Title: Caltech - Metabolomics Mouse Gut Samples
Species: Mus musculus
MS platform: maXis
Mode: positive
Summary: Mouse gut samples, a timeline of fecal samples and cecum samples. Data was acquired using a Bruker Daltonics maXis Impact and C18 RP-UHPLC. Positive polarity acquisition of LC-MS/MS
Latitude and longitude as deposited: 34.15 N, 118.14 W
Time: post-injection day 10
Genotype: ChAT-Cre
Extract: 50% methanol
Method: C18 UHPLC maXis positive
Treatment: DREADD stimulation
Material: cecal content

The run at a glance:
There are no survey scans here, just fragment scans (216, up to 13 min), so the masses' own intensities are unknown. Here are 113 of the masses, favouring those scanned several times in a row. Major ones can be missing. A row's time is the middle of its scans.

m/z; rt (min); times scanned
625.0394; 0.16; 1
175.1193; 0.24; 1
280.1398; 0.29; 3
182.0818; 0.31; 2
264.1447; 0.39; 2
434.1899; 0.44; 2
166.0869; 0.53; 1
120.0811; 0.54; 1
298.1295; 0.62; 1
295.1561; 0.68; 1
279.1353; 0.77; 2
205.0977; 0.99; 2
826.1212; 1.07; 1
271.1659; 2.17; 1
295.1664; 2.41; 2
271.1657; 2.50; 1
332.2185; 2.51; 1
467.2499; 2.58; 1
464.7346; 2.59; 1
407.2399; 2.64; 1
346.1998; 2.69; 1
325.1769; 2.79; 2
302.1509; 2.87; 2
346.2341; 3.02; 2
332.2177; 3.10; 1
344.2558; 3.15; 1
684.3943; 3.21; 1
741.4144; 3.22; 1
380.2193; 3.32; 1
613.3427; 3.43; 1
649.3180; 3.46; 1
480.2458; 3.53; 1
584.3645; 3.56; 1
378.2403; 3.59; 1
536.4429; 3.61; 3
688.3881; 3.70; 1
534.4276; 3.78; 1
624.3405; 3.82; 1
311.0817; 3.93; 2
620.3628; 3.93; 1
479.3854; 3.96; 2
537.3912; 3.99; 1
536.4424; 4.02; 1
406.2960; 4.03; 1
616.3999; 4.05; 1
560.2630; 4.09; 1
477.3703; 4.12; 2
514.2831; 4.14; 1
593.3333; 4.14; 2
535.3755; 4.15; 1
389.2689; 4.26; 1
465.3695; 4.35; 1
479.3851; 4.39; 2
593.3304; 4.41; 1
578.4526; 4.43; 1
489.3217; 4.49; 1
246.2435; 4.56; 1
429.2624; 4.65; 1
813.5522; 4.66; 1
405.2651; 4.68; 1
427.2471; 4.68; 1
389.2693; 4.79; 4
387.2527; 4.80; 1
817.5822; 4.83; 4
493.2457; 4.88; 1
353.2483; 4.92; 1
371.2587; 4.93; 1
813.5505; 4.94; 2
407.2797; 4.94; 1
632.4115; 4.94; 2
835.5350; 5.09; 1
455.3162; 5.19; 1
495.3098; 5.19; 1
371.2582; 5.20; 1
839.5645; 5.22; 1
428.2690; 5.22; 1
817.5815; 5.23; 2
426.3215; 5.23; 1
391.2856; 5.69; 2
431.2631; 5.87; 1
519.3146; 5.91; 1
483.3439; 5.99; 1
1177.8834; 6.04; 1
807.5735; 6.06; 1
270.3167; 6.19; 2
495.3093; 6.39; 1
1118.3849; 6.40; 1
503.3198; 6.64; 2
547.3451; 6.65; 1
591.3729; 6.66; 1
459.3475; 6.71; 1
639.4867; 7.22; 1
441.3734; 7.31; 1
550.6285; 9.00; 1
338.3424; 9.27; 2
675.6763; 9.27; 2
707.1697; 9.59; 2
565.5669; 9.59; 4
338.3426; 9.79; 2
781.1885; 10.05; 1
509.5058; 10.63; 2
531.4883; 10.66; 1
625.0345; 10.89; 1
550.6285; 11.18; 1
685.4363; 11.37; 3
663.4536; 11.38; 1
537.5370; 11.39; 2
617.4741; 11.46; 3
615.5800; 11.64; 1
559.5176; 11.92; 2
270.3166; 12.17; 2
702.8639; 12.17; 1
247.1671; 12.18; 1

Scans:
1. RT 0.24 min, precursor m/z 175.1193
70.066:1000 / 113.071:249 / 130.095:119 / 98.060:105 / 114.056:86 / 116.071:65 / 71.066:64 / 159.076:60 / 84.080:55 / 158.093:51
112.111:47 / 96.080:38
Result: [M+H]+ of C6H14N4O2, probably Arginine, NC(N)=NCCCC(N)C(=O)O. Class: Carboxylic acids and derivatives.
Possible structures for C6H14N4O2 [M+H]+ (probability):
  Arginine, NC(N)=NCCCC(N)C(=O)O (84%)
  not listed (16%)
Fragment ions:
  158.093 = C6H12N3O2+ (loss of NH3)
  116.071 = C5H10NO2+ (loss of CH5N3)
  114.056 = C5H8NO2+ (loss of CH7N3)
  113.071 = C5H9N2O+ (loss of CH6N2O)
  98.060 = C5H8NO+ (loss of CH7N3O)
  84.080 = C5H10N+ (loss of CH5N3O2)
  70.066 = C4H8N+

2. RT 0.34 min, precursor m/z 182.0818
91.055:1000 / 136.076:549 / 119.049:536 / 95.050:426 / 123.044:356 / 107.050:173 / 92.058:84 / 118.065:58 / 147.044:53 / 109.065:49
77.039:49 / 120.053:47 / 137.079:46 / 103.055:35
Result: C9H11NO3, seen as [M+H]+. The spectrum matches Tyrosine, c1cc(O)ccc1CC(N)C(=O)O (MSI level 2). Compound class: Carboxylic acids and derivatives.
Fragment ions:
  147.044 = C9H7O2+ (loss of H2O + NH3)
  136.076 = C8H10NO+ tyrosine immonium
  123.044 = C7H7O2+ (loss of C2H5NO)
  119.049 = C8H7O+ (loss of CH5NO2)
  118.065 = C8H8N+ (loss of CH2O2 + H2O)
  109.065 = C7H9O+ (loss of C2H3NO2)
  107.050 = C7H7O+ hydroxybenzyl
  103.055 = C8H7+ (loss of CH5NO3)
  95.050 = C6H7O+ (loss of C3H5NO2)
  91.055 = C7H7+ benzyl/tropylium
  77.039 = C6H5+ phenyl

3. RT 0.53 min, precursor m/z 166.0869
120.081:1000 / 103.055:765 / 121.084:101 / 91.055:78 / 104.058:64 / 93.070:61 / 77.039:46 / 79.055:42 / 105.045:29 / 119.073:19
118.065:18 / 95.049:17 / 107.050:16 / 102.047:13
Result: Putatively Phenylalanine (C9H11NO2, [M+H]+): NC(Cc1ccccc1)C(=O)O. (Organic acids and derivatives > Carboxylic acids and derivatives).
Fragment ions:
  120.081 = C8H10N+ phenylalanine immonium
  118.065 = C8H8N+ (loss of CH4O2)
  107.050 = C7H7O+ (loss of C2H5NO)
  103.055 = C8H7+ (loss of CH5NO2)
  95.049 = C6H7O+ (loss of C3H5NO)
  93.070 = C7H9+ (loss of C2H3NO2)
  91.055 = C7H7+ benzyl/tropylium
  79.055 = C6H7+ (loss of C3H5NO2)

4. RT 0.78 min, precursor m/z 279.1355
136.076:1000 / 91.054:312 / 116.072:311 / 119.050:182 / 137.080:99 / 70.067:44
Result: Neutral formula C14H18N2O4 ([M+H]+); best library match tyrosyl-proline, SMILES NC(Cc1ccc(O)cc1)C(=O)N1CCCC1C(=O)O. Compound class: Organic acids and derivatives / Carboxylic acids and derivatives.
Fragment ions:
  136.076 = C8H10NO+ tyrosine immonium
  119.050 = C8H7O+
  91.054 = C7H7+ benzyl/tropylium

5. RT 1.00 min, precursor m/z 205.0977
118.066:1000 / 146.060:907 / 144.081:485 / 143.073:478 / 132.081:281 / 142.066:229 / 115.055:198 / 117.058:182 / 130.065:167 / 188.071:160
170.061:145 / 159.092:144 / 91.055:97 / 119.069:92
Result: Tryptophan, C11H12N2O2, [M+H]+, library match (level 2). SMILES NC(Cc1c[nH]c2ccccc12)C(=O)O. Class: Organoheterocyclic compounds / Indoles and derivatives.
Fragment ions:
  188.071 = C11H10NO2+ (loss of NH3)
  170.061 = C11H8NO+ (loss of H2O + NH3)
  159.092 = C10H11N2+ tryptophan immonium
  146.060 = C9H8NO+ (loss of C2H5NO)
  144.081 = C10H10N+ (loss of CH3NO2)
  143.073 = C10H9N+•
  142.066 = C10H8N+ (loss of CH5NO2)
  132.081 = C9H10N+ (loss of C2H3NO2)
  130.065 = C9H8N+ indolylmethyl (quinolinium)
  118.066 = C8H8N+ (loss of C3H5NO2)
  117.058 = C8H7N+•
  115.055 = C9H7+ (loss of C2H6N2O2)
  91.055 = C7H7+

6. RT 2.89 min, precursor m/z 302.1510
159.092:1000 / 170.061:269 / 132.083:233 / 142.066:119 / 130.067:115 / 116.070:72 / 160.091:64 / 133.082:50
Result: [M+H]+ of C16H19N3O3; probably trp-pro, NC(Cc1c[nH]c2ccccc12)C(=O)N1CCCC1C(=O)O or a near isomer. Class: Carboxylic acids and derivatives.
Fragment ions:
  170.061 = C11H8NO+
  159.092 = C10H11N2+
  142.066 = C10H8N+
  130.067 = C9H8N+

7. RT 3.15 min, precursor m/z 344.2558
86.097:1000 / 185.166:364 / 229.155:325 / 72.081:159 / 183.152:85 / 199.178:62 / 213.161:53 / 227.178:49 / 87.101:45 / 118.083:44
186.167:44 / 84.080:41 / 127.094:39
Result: [M+H]+ of C17H33N3O4; a weak lead is Leu-Val-Ile, CCC(C)C(NC(=O)C(NC(=O)C(N)CC(C)C)C(C)C)C(=O)O or something close to it.
Fragment ions:
  229.155 = C11H21N2O3+
  213.161 = C11H21N2O2+
  185.166 = C10H21N2O+
  86.097 = C5H12N+
  84.080 = C5H10N+
  72.081 = C4H10N+

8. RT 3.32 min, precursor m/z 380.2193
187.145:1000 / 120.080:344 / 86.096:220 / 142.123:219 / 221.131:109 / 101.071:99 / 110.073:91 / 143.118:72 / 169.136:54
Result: [M+H]+ of C19H29N3O5; a weak lead is Thr-Ile-Phe, CCC(C)C(NC(=O)C(N)C(C)O)C(=O)NC(Cc1ccccc1)C(=O)O or something close to it. Class: Polypeptides.
Possible structures for C19H29N3O5 [M+H]+ (probability):
  Thr-Ile-Phe, CCC(C)C(NC(=O)C(N)C(C)O)C(=O)NC(Cc1ccccc1)C(=O)O (44%)
  Thr-Leu-Phe, CC(C)CC(NC(=O)C(N)C(C)O)C(=O)NC(Cc1ccccc1)C(=O)O (7%)
  not listed (49%)
Fragment ions:
  187.145 = C9H19N2O2+
  143.118 = C7H15N2O+
  142.123 = C8H16NO+
  120.080 = C8H10N+
  101.071 = C4H9N2O+
  86.096 = C5H12N+

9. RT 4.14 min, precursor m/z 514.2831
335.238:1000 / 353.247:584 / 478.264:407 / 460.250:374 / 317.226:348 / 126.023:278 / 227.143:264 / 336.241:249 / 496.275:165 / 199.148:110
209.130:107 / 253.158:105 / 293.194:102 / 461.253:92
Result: Tentatively 7-oxo-taurodeoxycholate, CC(CCC(=O)NCCS(=O)(=O)O)C1CCC2C3C(=O)CC4CC(O)CCC4(C)C3CC(O)C12C (C26H43NO7S, [M+H]+). Class: Steroids and steroid derivatives.
Possible structures for C26H43NO7S [M+H]+ (probability):
  7-oxo-taurodeoxycholate, CC(CCC(=O)NCCS(=O)(=O)O)C1CCC2C3C(=O)CC4CC(O)CCC4(C)C3CC(O)C12C (70%)
  not listed (30%)
Fragment ions:
  496.275 = C26H42NO6S+ (loss of H2O)
  478.264 = C26H40NO5S+ (loss of 2 H2O)
  353.247 = C24H33O2+
  335.238 = C24H31O+
  317.226 = C24H29+
  293.194 = C18H29OS+
  253.158 = C18H21O+
  227.143 = C16H19O+
  199.148 = C15H19+
  126.023 = C2H8NO3S+

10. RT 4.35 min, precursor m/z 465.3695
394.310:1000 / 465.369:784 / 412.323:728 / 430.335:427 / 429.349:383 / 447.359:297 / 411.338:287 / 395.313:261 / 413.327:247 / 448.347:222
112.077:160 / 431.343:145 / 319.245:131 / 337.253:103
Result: [M+H]+ of C27H48N2O4: 1,3-diaminopropane-CA, CC(CCC(=O)NCCCN)C1CCC2C3C(O)CC4CC(O)CCC4(C)C3CC(O)C12C, or an isomer much like it. Class: Steroids and steroid derivatives.
Possible structures for C27H48N2O4 [M+H]+ (probability):
  1,3-diaminopropane-CA, CC(CCC(=O)NCCCN)C1CCC2C3C(O)CC4CC(O)CCC4(C)C3CC(O)C12C (36%)
  CC(CCC(=O)NCCCN)C1CCC2C3C(O)C(O)C4CC(O)CCC4(C)C3CCC12C (in silico) (3%)
  not listed (61%)
Fragment ions:
  465.369 = C27H49N2O4+ precursor
  447.359 = C27H47N2O3+ (loss of H2O)
  431.343 = C27H45NO3+•
  430.335 = C27H44NO3+ (loss of H2O + NH3)
  429.349 = C27H45N2O2+ (loss of 2 H2O)
  412.323 = C27H42NO2+ (loss of 2 H2O + NH3)
  411.338 = C27H43N2O+ (loss of 3 H2O)
  394.310 = C27H40NO+
  337.253 = C24H33O+
  319.245 = C24H31+
  112.077 = C6H10NO+

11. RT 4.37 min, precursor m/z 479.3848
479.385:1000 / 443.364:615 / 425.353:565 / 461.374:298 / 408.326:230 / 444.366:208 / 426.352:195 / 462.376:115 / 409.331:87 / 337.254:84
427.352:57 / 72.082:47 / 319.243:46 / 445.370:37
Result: C28H50N2O4, [M+H]+: Putrescine-CA or an isomer (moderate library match). C1(O)CC2C(C(O)CC3CC(O)CCC32C)C2CCC(C(C)CCC(=O)NCCCCN)C12C.
Fragment ions:
  479.385 = C28H51N2O4+ precursor
  461.374 = C28H49N2O3+ (loss of H2O)
  443.364 = C28H47N2O2+ (loss of 2 H2O)
  425.353 = C28H45N2O+ (loss of 3 H2O)
  408.326 = C28H42NO+
  72.082 = C4H10N+

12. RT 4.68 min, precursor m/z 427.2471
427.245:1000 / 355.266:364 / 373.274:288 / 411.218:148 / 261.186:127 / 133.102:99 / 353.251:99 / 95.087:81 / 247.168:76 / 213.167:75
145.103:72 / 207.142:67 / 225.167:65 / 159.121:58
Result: [M+Na]+ of C24H36O5; probably 3a-7,12-diketo-cholanic-acid, CC(CCC(=O)O)C1CCC2C3C(=O)CC4CC(O)CCC4(C)C3CC(=O)C12C or a near isomer. Class: Steroids and steroid derivatives. Another ion of the same compound would help confirm this.
Fragment ions:
  427.245 = C24H36NaO5+ precursor
  411.218 = C23H32NaO5+ (loss of CH4)
  261.186 = C17H25O2+
  247.168 = C14H24NaO2+
  133.102 = C10H13+

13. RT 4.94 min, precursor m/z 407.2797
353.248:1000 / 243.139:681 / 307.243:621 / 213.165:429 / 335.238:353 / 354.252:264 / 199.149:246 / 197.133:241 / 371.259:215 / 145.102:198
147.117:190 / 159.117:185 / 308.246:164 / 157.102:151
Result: [M+H]+, C24H38O5, CC(CCC(=O)O)C1CCC2C3C(O)CC4CC(O)CCC4(C)C3CC(=O)C12C, 3-alpha-7-beta-12-keto [level 2]. Compound class: Steroids and steroid derivatives.
Fragment ions:
  371.259 = C24H35O3+ (loss of 2 H2O)
  353.248 = C24H33O2+ (loss of 3 H2O)
  335.238 = C24H31O+
  307.243 = C23H31+
  213.165 = C16H21+
  199.149 = C15H19+
  197.133 = C15H17+
  159.117 = C12H15+
  157.102 = C12H13+
  147.117 = C11H15+
  145.102 = C11H13+

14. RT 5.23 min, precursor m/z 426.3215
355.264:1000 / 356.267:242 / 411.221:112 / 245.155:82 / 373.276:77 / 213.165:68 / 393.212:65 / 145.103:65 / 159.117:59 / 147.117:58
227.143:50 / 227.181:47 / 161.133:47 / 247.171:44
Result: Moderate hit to cholic acid, CC(CCC(=O)O)C1CCC2C3C(O)CC4CC(O)CCC4(C)C3CC(O)C12C; C24H40O5 as [M+NH4]+. The formula is firmer than the structure. (Steroids and steroid derivatives).
Fragment ions:
  373.276 = C24H37O3+ (loss of 2 H2O + NH3)
  355.264 = C24H35O2+
  227.181 = C17H23+
  227.143 = C16H19O+
  213.165 = C16H21+
  161.133 = C12H17+
  159.117 = C12H15+
  147.117 = C11H15+
  145.103 = C11H13+

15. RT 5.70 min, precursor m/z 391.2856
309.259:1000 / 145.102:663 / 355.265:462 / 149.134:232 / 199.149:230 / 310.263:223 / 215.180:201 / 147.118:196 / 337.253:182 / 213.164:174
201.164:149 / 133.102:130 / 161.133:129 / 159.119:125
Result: Neutral formula C24H38O4 ([M+H]+); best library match 12-Ketolithocholic acid, SMILES CC(CCC(=O)O)C1CCC2C3CCC4CC(O)CCC4(C)C3CC(=O)C12C. Compound class: Lipids and lipid-like molecules / Steroids and steroid derivatives.
Fragment ions:
  355.265 = C24H35O2+ (loss of 2 H2O)
  337.253 = C24H33O+ (loss of 3 H2O)
  309.259 = C23H33+
  215.180 = C16H23+
  213.164 = C16H21+
  201.164 = C15H21+
  199.149 = C15H19+
  161.133 = C12H17+
  149.134 = C11H17+
  147.118 = C11H15+
  145.102 = C11H13+
  133.102 = C10H13+

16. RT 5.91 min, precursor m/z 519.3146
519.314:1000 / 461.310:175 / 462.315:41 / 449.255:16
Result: Tentatively CCCCCCCCOCCOCCOCCOCCOCCOCCOCCOCC(=O)O (C24H48O10, [M+Na]+). A better scan would help confirm this.
Possible structures for C24H48O10 [M+Na]+ (probability):
  CCCCCCCCOCCOCCOCCOCCOCCOCCOCCOCC(=O)O (53%)
  not listed (47%)

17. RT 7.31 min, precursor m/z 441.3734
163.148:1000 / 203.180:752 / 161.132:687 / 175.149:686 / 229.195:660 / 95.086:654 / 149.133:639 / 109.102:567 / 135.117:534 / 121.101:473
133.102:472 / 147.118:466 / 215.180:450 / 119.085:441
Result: Soyaspongenol C, C30H48O2, [M+H]+, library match (level 2). SMILES CC1(C)C=CC2(C)CCC3(C)C(=CCC4C5(C)CCC(O)C(C)(CO)C5CCC43C)C2C1. Belongs to Prenol lipids.
Fragment ions:
  229.195 = C17H25+
  215.180 = C16H23+
  203.180 = C15H23+
  175.149 = C13H19+
  163.148 = C12H19+
  161.132 = C12H17+
  149.133 = C11H17+
  147.118 = C11H15+
  135.117 = C10H15+
  133.102 = C10H13+
  121.101 = C9H13+
  119.085 = C9H11+
  109.102 = C8H13+
  95.086 = C7H11+

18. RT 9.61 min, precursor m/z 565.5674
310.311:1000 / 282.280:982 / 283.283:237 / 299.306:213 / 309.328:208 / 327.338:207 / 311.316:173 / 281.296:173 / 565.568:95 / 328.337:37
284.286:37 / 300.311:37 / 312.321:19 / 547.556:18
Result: [M+H]+ of C36H72N2O2; probably N-[2-(hexadecanoylamino)ethyl]octadecanamide, CCCCCCCCCCCCCCCCCC(=O)NCCNC(=O)CCCCCCCCCCCCCCC or a near isomer. Class: Fatty Acyls.
Fragment ions:
  565.568 = C36H73N2O2+ precursor
  327.338 = C20H43N2O+
  310.311 = C20H40NO+
  309.328 = C20H41N2+
  299.306 = C18H39N2O+
  282.280 = C18H36NO+
  281.296 = C18H37N2+

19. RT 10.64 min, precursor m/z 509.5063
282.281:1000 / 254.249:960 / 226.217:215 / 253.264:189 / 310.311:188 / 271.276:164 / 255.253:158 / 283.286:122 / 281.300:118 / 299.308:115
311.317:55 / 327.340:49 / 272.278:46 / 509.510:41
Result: [M+H]+ of C32H64N2O2; a weak lead is N-[2-(tetradecanoylamino)ethyl]hexadecanamide, CCCCCCCCCCCCCCCC(=O)NCCNC(=O)CCCCCCCCCCCCC or something close to it. Class: Fatty Acyls.
Fragment ions:
  509.510 = C32H65N2O2+ precursor
  327.340 = C20H43N2O+
  310.311 = C20H40NO+
  299.308 = C18H39N2O+
  282.281 = C18H36NO+
  271.276 = C16H35N2O+
  254.249 = C16H32NO+
  253.264 = C16H33N2+
  226.217 = C14H28NO+

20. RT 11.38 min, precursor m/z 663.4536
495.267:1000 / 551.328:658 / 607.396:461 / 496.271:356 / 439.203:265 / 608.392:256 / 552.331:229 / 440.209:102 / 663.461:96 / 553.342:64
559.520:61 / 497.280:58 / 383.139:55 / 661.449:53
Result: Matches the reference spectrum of Tris(2,4-di-tert-butylphenyl)phosphate. Formula C42H63O4P, ion [M+H]+, structure CC(C)(C)c1ccc(OP(=O)(Oc2ccc(C(C)(C)C)cc2C(C)(C)C)Oc2ccc(C(C)(C)C)cc2C(C)(C)C)c(C(C)(C)C)c1. (Organic acids and derivatives > Organic phosphoric acids and derivatives).
Fragment ions:
  663.461 = C42H64O4P+ precursor
  607.396 = C38H56O4P+ (loss of C4H8)
  551.328 = C34H48O4P+
  495.267 = C30H40O4P+
  439.203 = C26H32O4P+

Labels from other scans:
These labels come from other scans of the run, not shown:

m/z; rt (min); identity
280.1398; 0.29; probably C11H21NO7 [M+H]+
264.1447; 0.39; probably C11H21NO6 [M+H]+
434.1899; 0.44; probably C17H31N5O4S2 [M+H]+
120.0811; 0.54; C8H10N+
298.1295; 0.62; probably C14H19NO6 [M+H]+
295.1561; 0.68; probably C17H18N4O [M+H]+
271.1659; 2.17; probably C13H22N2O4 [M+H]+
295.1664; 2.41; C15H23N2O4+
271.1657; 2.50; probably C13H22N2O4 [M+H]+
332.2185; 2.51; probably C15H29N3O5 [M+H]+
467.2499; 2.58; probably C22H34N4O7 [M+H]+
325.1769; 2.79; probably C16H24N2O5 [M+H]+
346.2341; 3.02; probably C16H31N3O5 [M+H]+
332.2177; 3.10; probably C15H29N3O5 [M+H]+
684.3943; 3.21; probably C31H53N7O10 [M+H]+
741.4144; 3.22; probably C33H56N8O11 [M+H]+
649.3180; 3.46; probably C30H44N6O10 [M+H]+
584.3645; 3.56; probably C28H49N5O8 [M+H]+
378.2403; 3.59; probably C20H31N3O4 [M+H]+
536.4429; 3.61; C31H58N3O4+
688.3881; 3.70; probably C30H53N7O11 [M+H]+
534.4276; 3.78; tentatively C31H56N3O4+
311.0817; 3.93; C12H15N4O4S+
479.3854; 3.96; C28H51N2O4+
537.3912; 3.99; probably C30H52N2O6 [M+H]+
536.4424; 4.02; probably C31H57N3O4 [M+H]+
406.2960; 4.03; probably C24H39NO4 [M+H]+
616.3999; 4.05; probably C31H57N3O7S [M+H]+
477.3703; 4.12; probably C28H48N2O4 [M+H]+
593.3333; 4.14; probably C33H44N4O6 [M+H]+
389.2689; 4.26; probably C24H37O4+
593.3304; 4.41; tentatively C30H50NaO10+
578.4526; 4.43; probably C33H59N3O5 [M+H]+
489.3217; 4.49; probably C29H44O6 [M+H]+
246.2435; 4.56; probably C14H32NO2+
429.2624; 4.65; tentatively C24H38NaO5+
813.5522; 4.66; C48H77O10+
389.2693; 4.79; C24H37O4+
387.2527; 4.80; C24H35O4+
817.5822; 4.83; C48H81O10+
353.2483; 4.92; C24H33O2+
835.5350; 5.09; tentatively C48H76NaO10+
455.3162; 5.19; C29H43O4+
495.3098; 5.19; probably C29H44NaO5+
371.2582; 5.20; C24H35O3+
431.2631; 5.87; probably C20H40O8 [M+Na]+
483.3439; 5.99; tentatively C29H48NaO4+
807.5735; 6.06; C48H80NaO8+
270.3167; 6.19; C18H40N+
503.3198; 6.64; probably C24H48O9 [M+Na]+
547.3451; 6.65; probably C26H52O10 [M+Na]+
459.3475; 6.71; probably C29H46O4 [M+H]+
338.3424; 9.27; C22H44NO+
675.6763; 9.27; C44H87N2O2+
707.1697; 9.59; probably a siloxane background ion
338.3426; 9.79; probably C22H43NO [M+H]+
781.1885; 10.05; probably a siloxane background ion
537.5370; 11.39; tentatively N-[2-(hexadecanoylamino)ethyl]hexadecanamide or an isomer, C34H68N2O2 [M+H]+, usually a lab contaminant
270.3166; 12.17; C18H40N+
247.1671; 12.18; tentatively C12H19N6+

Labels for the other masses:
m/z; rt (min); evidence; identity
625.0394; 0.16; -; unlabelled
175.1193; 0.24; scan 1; likely Arginine, C6H14N4O2 [M+H]+
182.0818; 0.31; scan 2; putatively Tyrosine, C9H11NO3 [M+H]+
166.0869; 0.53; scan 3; putatively Phenylalanine, C9H11NO2 [M+H]+
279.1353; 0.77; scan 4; putatively tyrosyl-proline, C14H18N2O4 [M+H]+
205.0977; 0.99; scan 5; putatively Tryptophan, C11H12N2O2 [M+H]+
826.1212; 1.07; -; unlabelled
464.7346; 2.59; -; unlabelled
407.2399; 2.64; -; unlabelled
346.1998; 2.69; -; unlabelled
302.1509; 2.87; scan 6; likely trp-pro or an isomer, C16H19N3O3 [M+H]+
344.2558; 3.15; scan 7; tentatively Leu-Val-Ile or an isomer, C17H33N3O4 [M+H]+
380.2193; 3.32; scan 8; tentatively Thr-Ile-Phe or an isomer, C19H29N3O5 [M+H]+
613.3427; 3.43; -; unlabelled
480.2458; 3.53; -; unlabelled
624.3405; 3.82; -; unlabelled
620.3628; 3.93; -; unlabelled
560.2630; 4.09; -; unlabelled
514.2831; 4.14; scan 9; tentatively 7-oxo-taurodeoxycholate, C26H43NO7S [M+H]+
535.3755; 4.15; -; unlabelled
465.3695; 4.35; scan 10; 1,3-diaminopropane-CA or an isomer, C27H48N2O4 [M+H]+
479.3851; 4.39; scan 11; tentatively Putrescine-CA or an isomer, C28H50N2O4 [M+H]+
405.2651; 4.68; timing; probably [M+H]+ of the molecule that gives 427.2471 (likely 3a-7,12-diketo-cholanic-acid or an isomer)
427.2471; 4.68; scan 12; likely 3a-7,12-diketo-cholanic-acid or an isomer, C24H36O5 [M+Na]+
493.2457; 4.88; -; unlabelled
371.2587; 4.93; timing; probably [M+H-2H2O]+ of the molecule that gives 407.2797 (putatively 3-alpha-7-beta-12-keto)
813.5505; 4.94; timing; probably [2M+H]+ of the molecule that gives 407.2797 (putatively 3-alpha-7-beta-12-keto)
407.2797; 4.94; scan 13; putatively 3-alpha-7-beta-12-keto, C24H38O5 [M+H]+
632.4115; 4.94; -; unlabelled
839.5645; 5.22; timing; probably [2M+Na]+ of the molecule that gives 426.3215 (tentatively cholic acid or an isomer)
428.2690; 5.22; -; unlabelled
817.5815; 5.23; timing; probably [2M+H]+ of the molecule that gives 426.3215 (tentatively cholic acid or an isomer)
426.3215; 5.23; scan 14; tentatively cholic acid or an isomer, C24H40O5 [M+NH4]+
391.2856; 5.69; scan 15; putatively 12-Ketolithocholic acid, C24H38O4 [M+H]+
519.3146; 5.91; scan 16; tentatively CCCCCCCCOCCOCCOCCOCCOCCOCCOCCOCC(=O)O, C24H48O10 [M+Na]+, usually a lab contaminant
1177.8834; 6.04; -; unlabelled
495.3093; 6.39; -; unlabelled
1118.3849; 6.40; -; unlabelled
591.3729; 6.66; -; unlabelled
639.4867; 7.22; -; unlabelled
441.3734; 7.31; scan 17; putatively Soyaspongenol C, C30H48O2 [M+H]+
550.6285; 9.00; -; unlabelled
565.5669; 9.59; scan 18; likely N-[2-(hexadecanoylamino)ethyl]octadecanamide or an isomer, C36H72N2O2 [M+H]+, usually a lab contaminant
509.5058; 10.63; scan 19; tentatively N-[2-(tetradecanoylamino)ethyl]hexadecanamide or an isomer, C32H64N2O2 [M+H]+, usually a lab contaminant
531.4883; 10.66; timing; probably [M+Na]+ of the molecule that gives 509.5058 (C32H64N2O2), usually a lab contaminant
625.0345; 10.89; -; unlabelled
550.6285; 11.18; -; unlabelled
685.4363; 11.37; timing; probably [M+Na]+ of the molecule that gives 663.4536 (putatively Tris(2,4-di-tert-butylphenyl)phosphate), usually a lab contaminant
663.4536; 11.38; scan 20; putatively Tris(2,4-di-tert-butylphenyl)phosphate, C42H63O4P [M+H]+, usually a lab contaminant
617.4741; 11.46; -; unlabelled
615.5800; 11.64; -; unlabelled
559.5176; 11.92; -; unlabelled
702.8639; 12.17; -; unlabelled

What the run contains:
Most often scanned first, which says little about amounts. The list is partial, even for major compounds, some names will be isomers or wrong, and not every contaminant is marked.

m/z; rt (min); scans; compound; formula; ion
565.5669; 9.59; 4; likely N-[2-(hexadecanoylamino)ethyl]octadecanamide or an isomer, usually a lab contaminant; C36H72N2O2; [M+H]+
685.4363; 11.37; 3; putatively Tris(2,4-di-tert-butylphenyl)phosphate, usually a lab contaminant; C42H63O4P; probably [M+Na]+
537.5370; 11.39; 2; tentatively N-[2-(hexadecanoylamino)ethyl]hexadecanamide or an isomer, usually a lab contaminant; C34H68N2O2; [M+H]+
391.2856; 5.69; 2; putatively 12-Ketolithocholic acid; C24H38O4; [M+H]+
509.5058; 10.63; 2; tentatively N-[2-(tetradecanoylamino)ethyl]hexadecanamide or an isomer, usually a lab contaminant; C32H64N2O2; [M+H]+
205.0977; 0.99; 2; putatively Tryptophan; C11H12N2O2; [M+H]+
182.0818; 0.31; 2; putatively Tyrosine; C9H11NO3; [M+H]+
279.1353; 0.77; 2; putatively tyrosyl-proline; C14H18N2O4; [M+H]+
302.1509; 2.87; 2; likely trp-pro or an isomer; C16H19N3O3; [M+H]+
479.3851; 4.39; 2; tentatively Putrescine-CA or an isomer; C28H50N2O4; [M+H]+
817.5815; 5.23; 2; tentatively cholic acid or an isomer; C24H40O5; probably [2M+H]+
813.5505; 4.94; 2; putatively 3-alpha-7-beta-12-keto; C24H38O5; probably [2M+H]+
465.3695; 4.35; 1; 1,3-diaminopropane-CA or an isomer; C27H48N2O4; [M+H]+
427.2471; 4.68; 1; likely 3a-7,12-diketo-cholanic-acid or an isomer; C24H36O5; [M+Na]+
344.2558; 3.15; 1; tentatively Leu-Val-Ile or an isomer; C17H33N3O4; [M+H]+
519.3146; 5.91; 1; tentatively CCCCCCCCOCCOCCOCCOCCOCCOCCOCCOCC(=O)O, usually a lab contaminant; C24H48O10; [M+Na]+
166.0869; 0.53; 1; putatively Phenylalanine; C9H11NO2; [M+H]+
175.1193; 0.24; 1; likely Arginine; C6H14N4O2; [M+H]+
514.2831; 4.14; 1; tentatively 7-oxo-taurodeoxycholate; C26H43NO7S; [M+H]+
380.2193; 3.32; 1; tentatively Thr-Ile-Phe or an isomer; C19H29N3O5; [M+H]+
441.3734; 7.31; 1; putatively Soyaspongenol C; C30H48O2; [M+H]+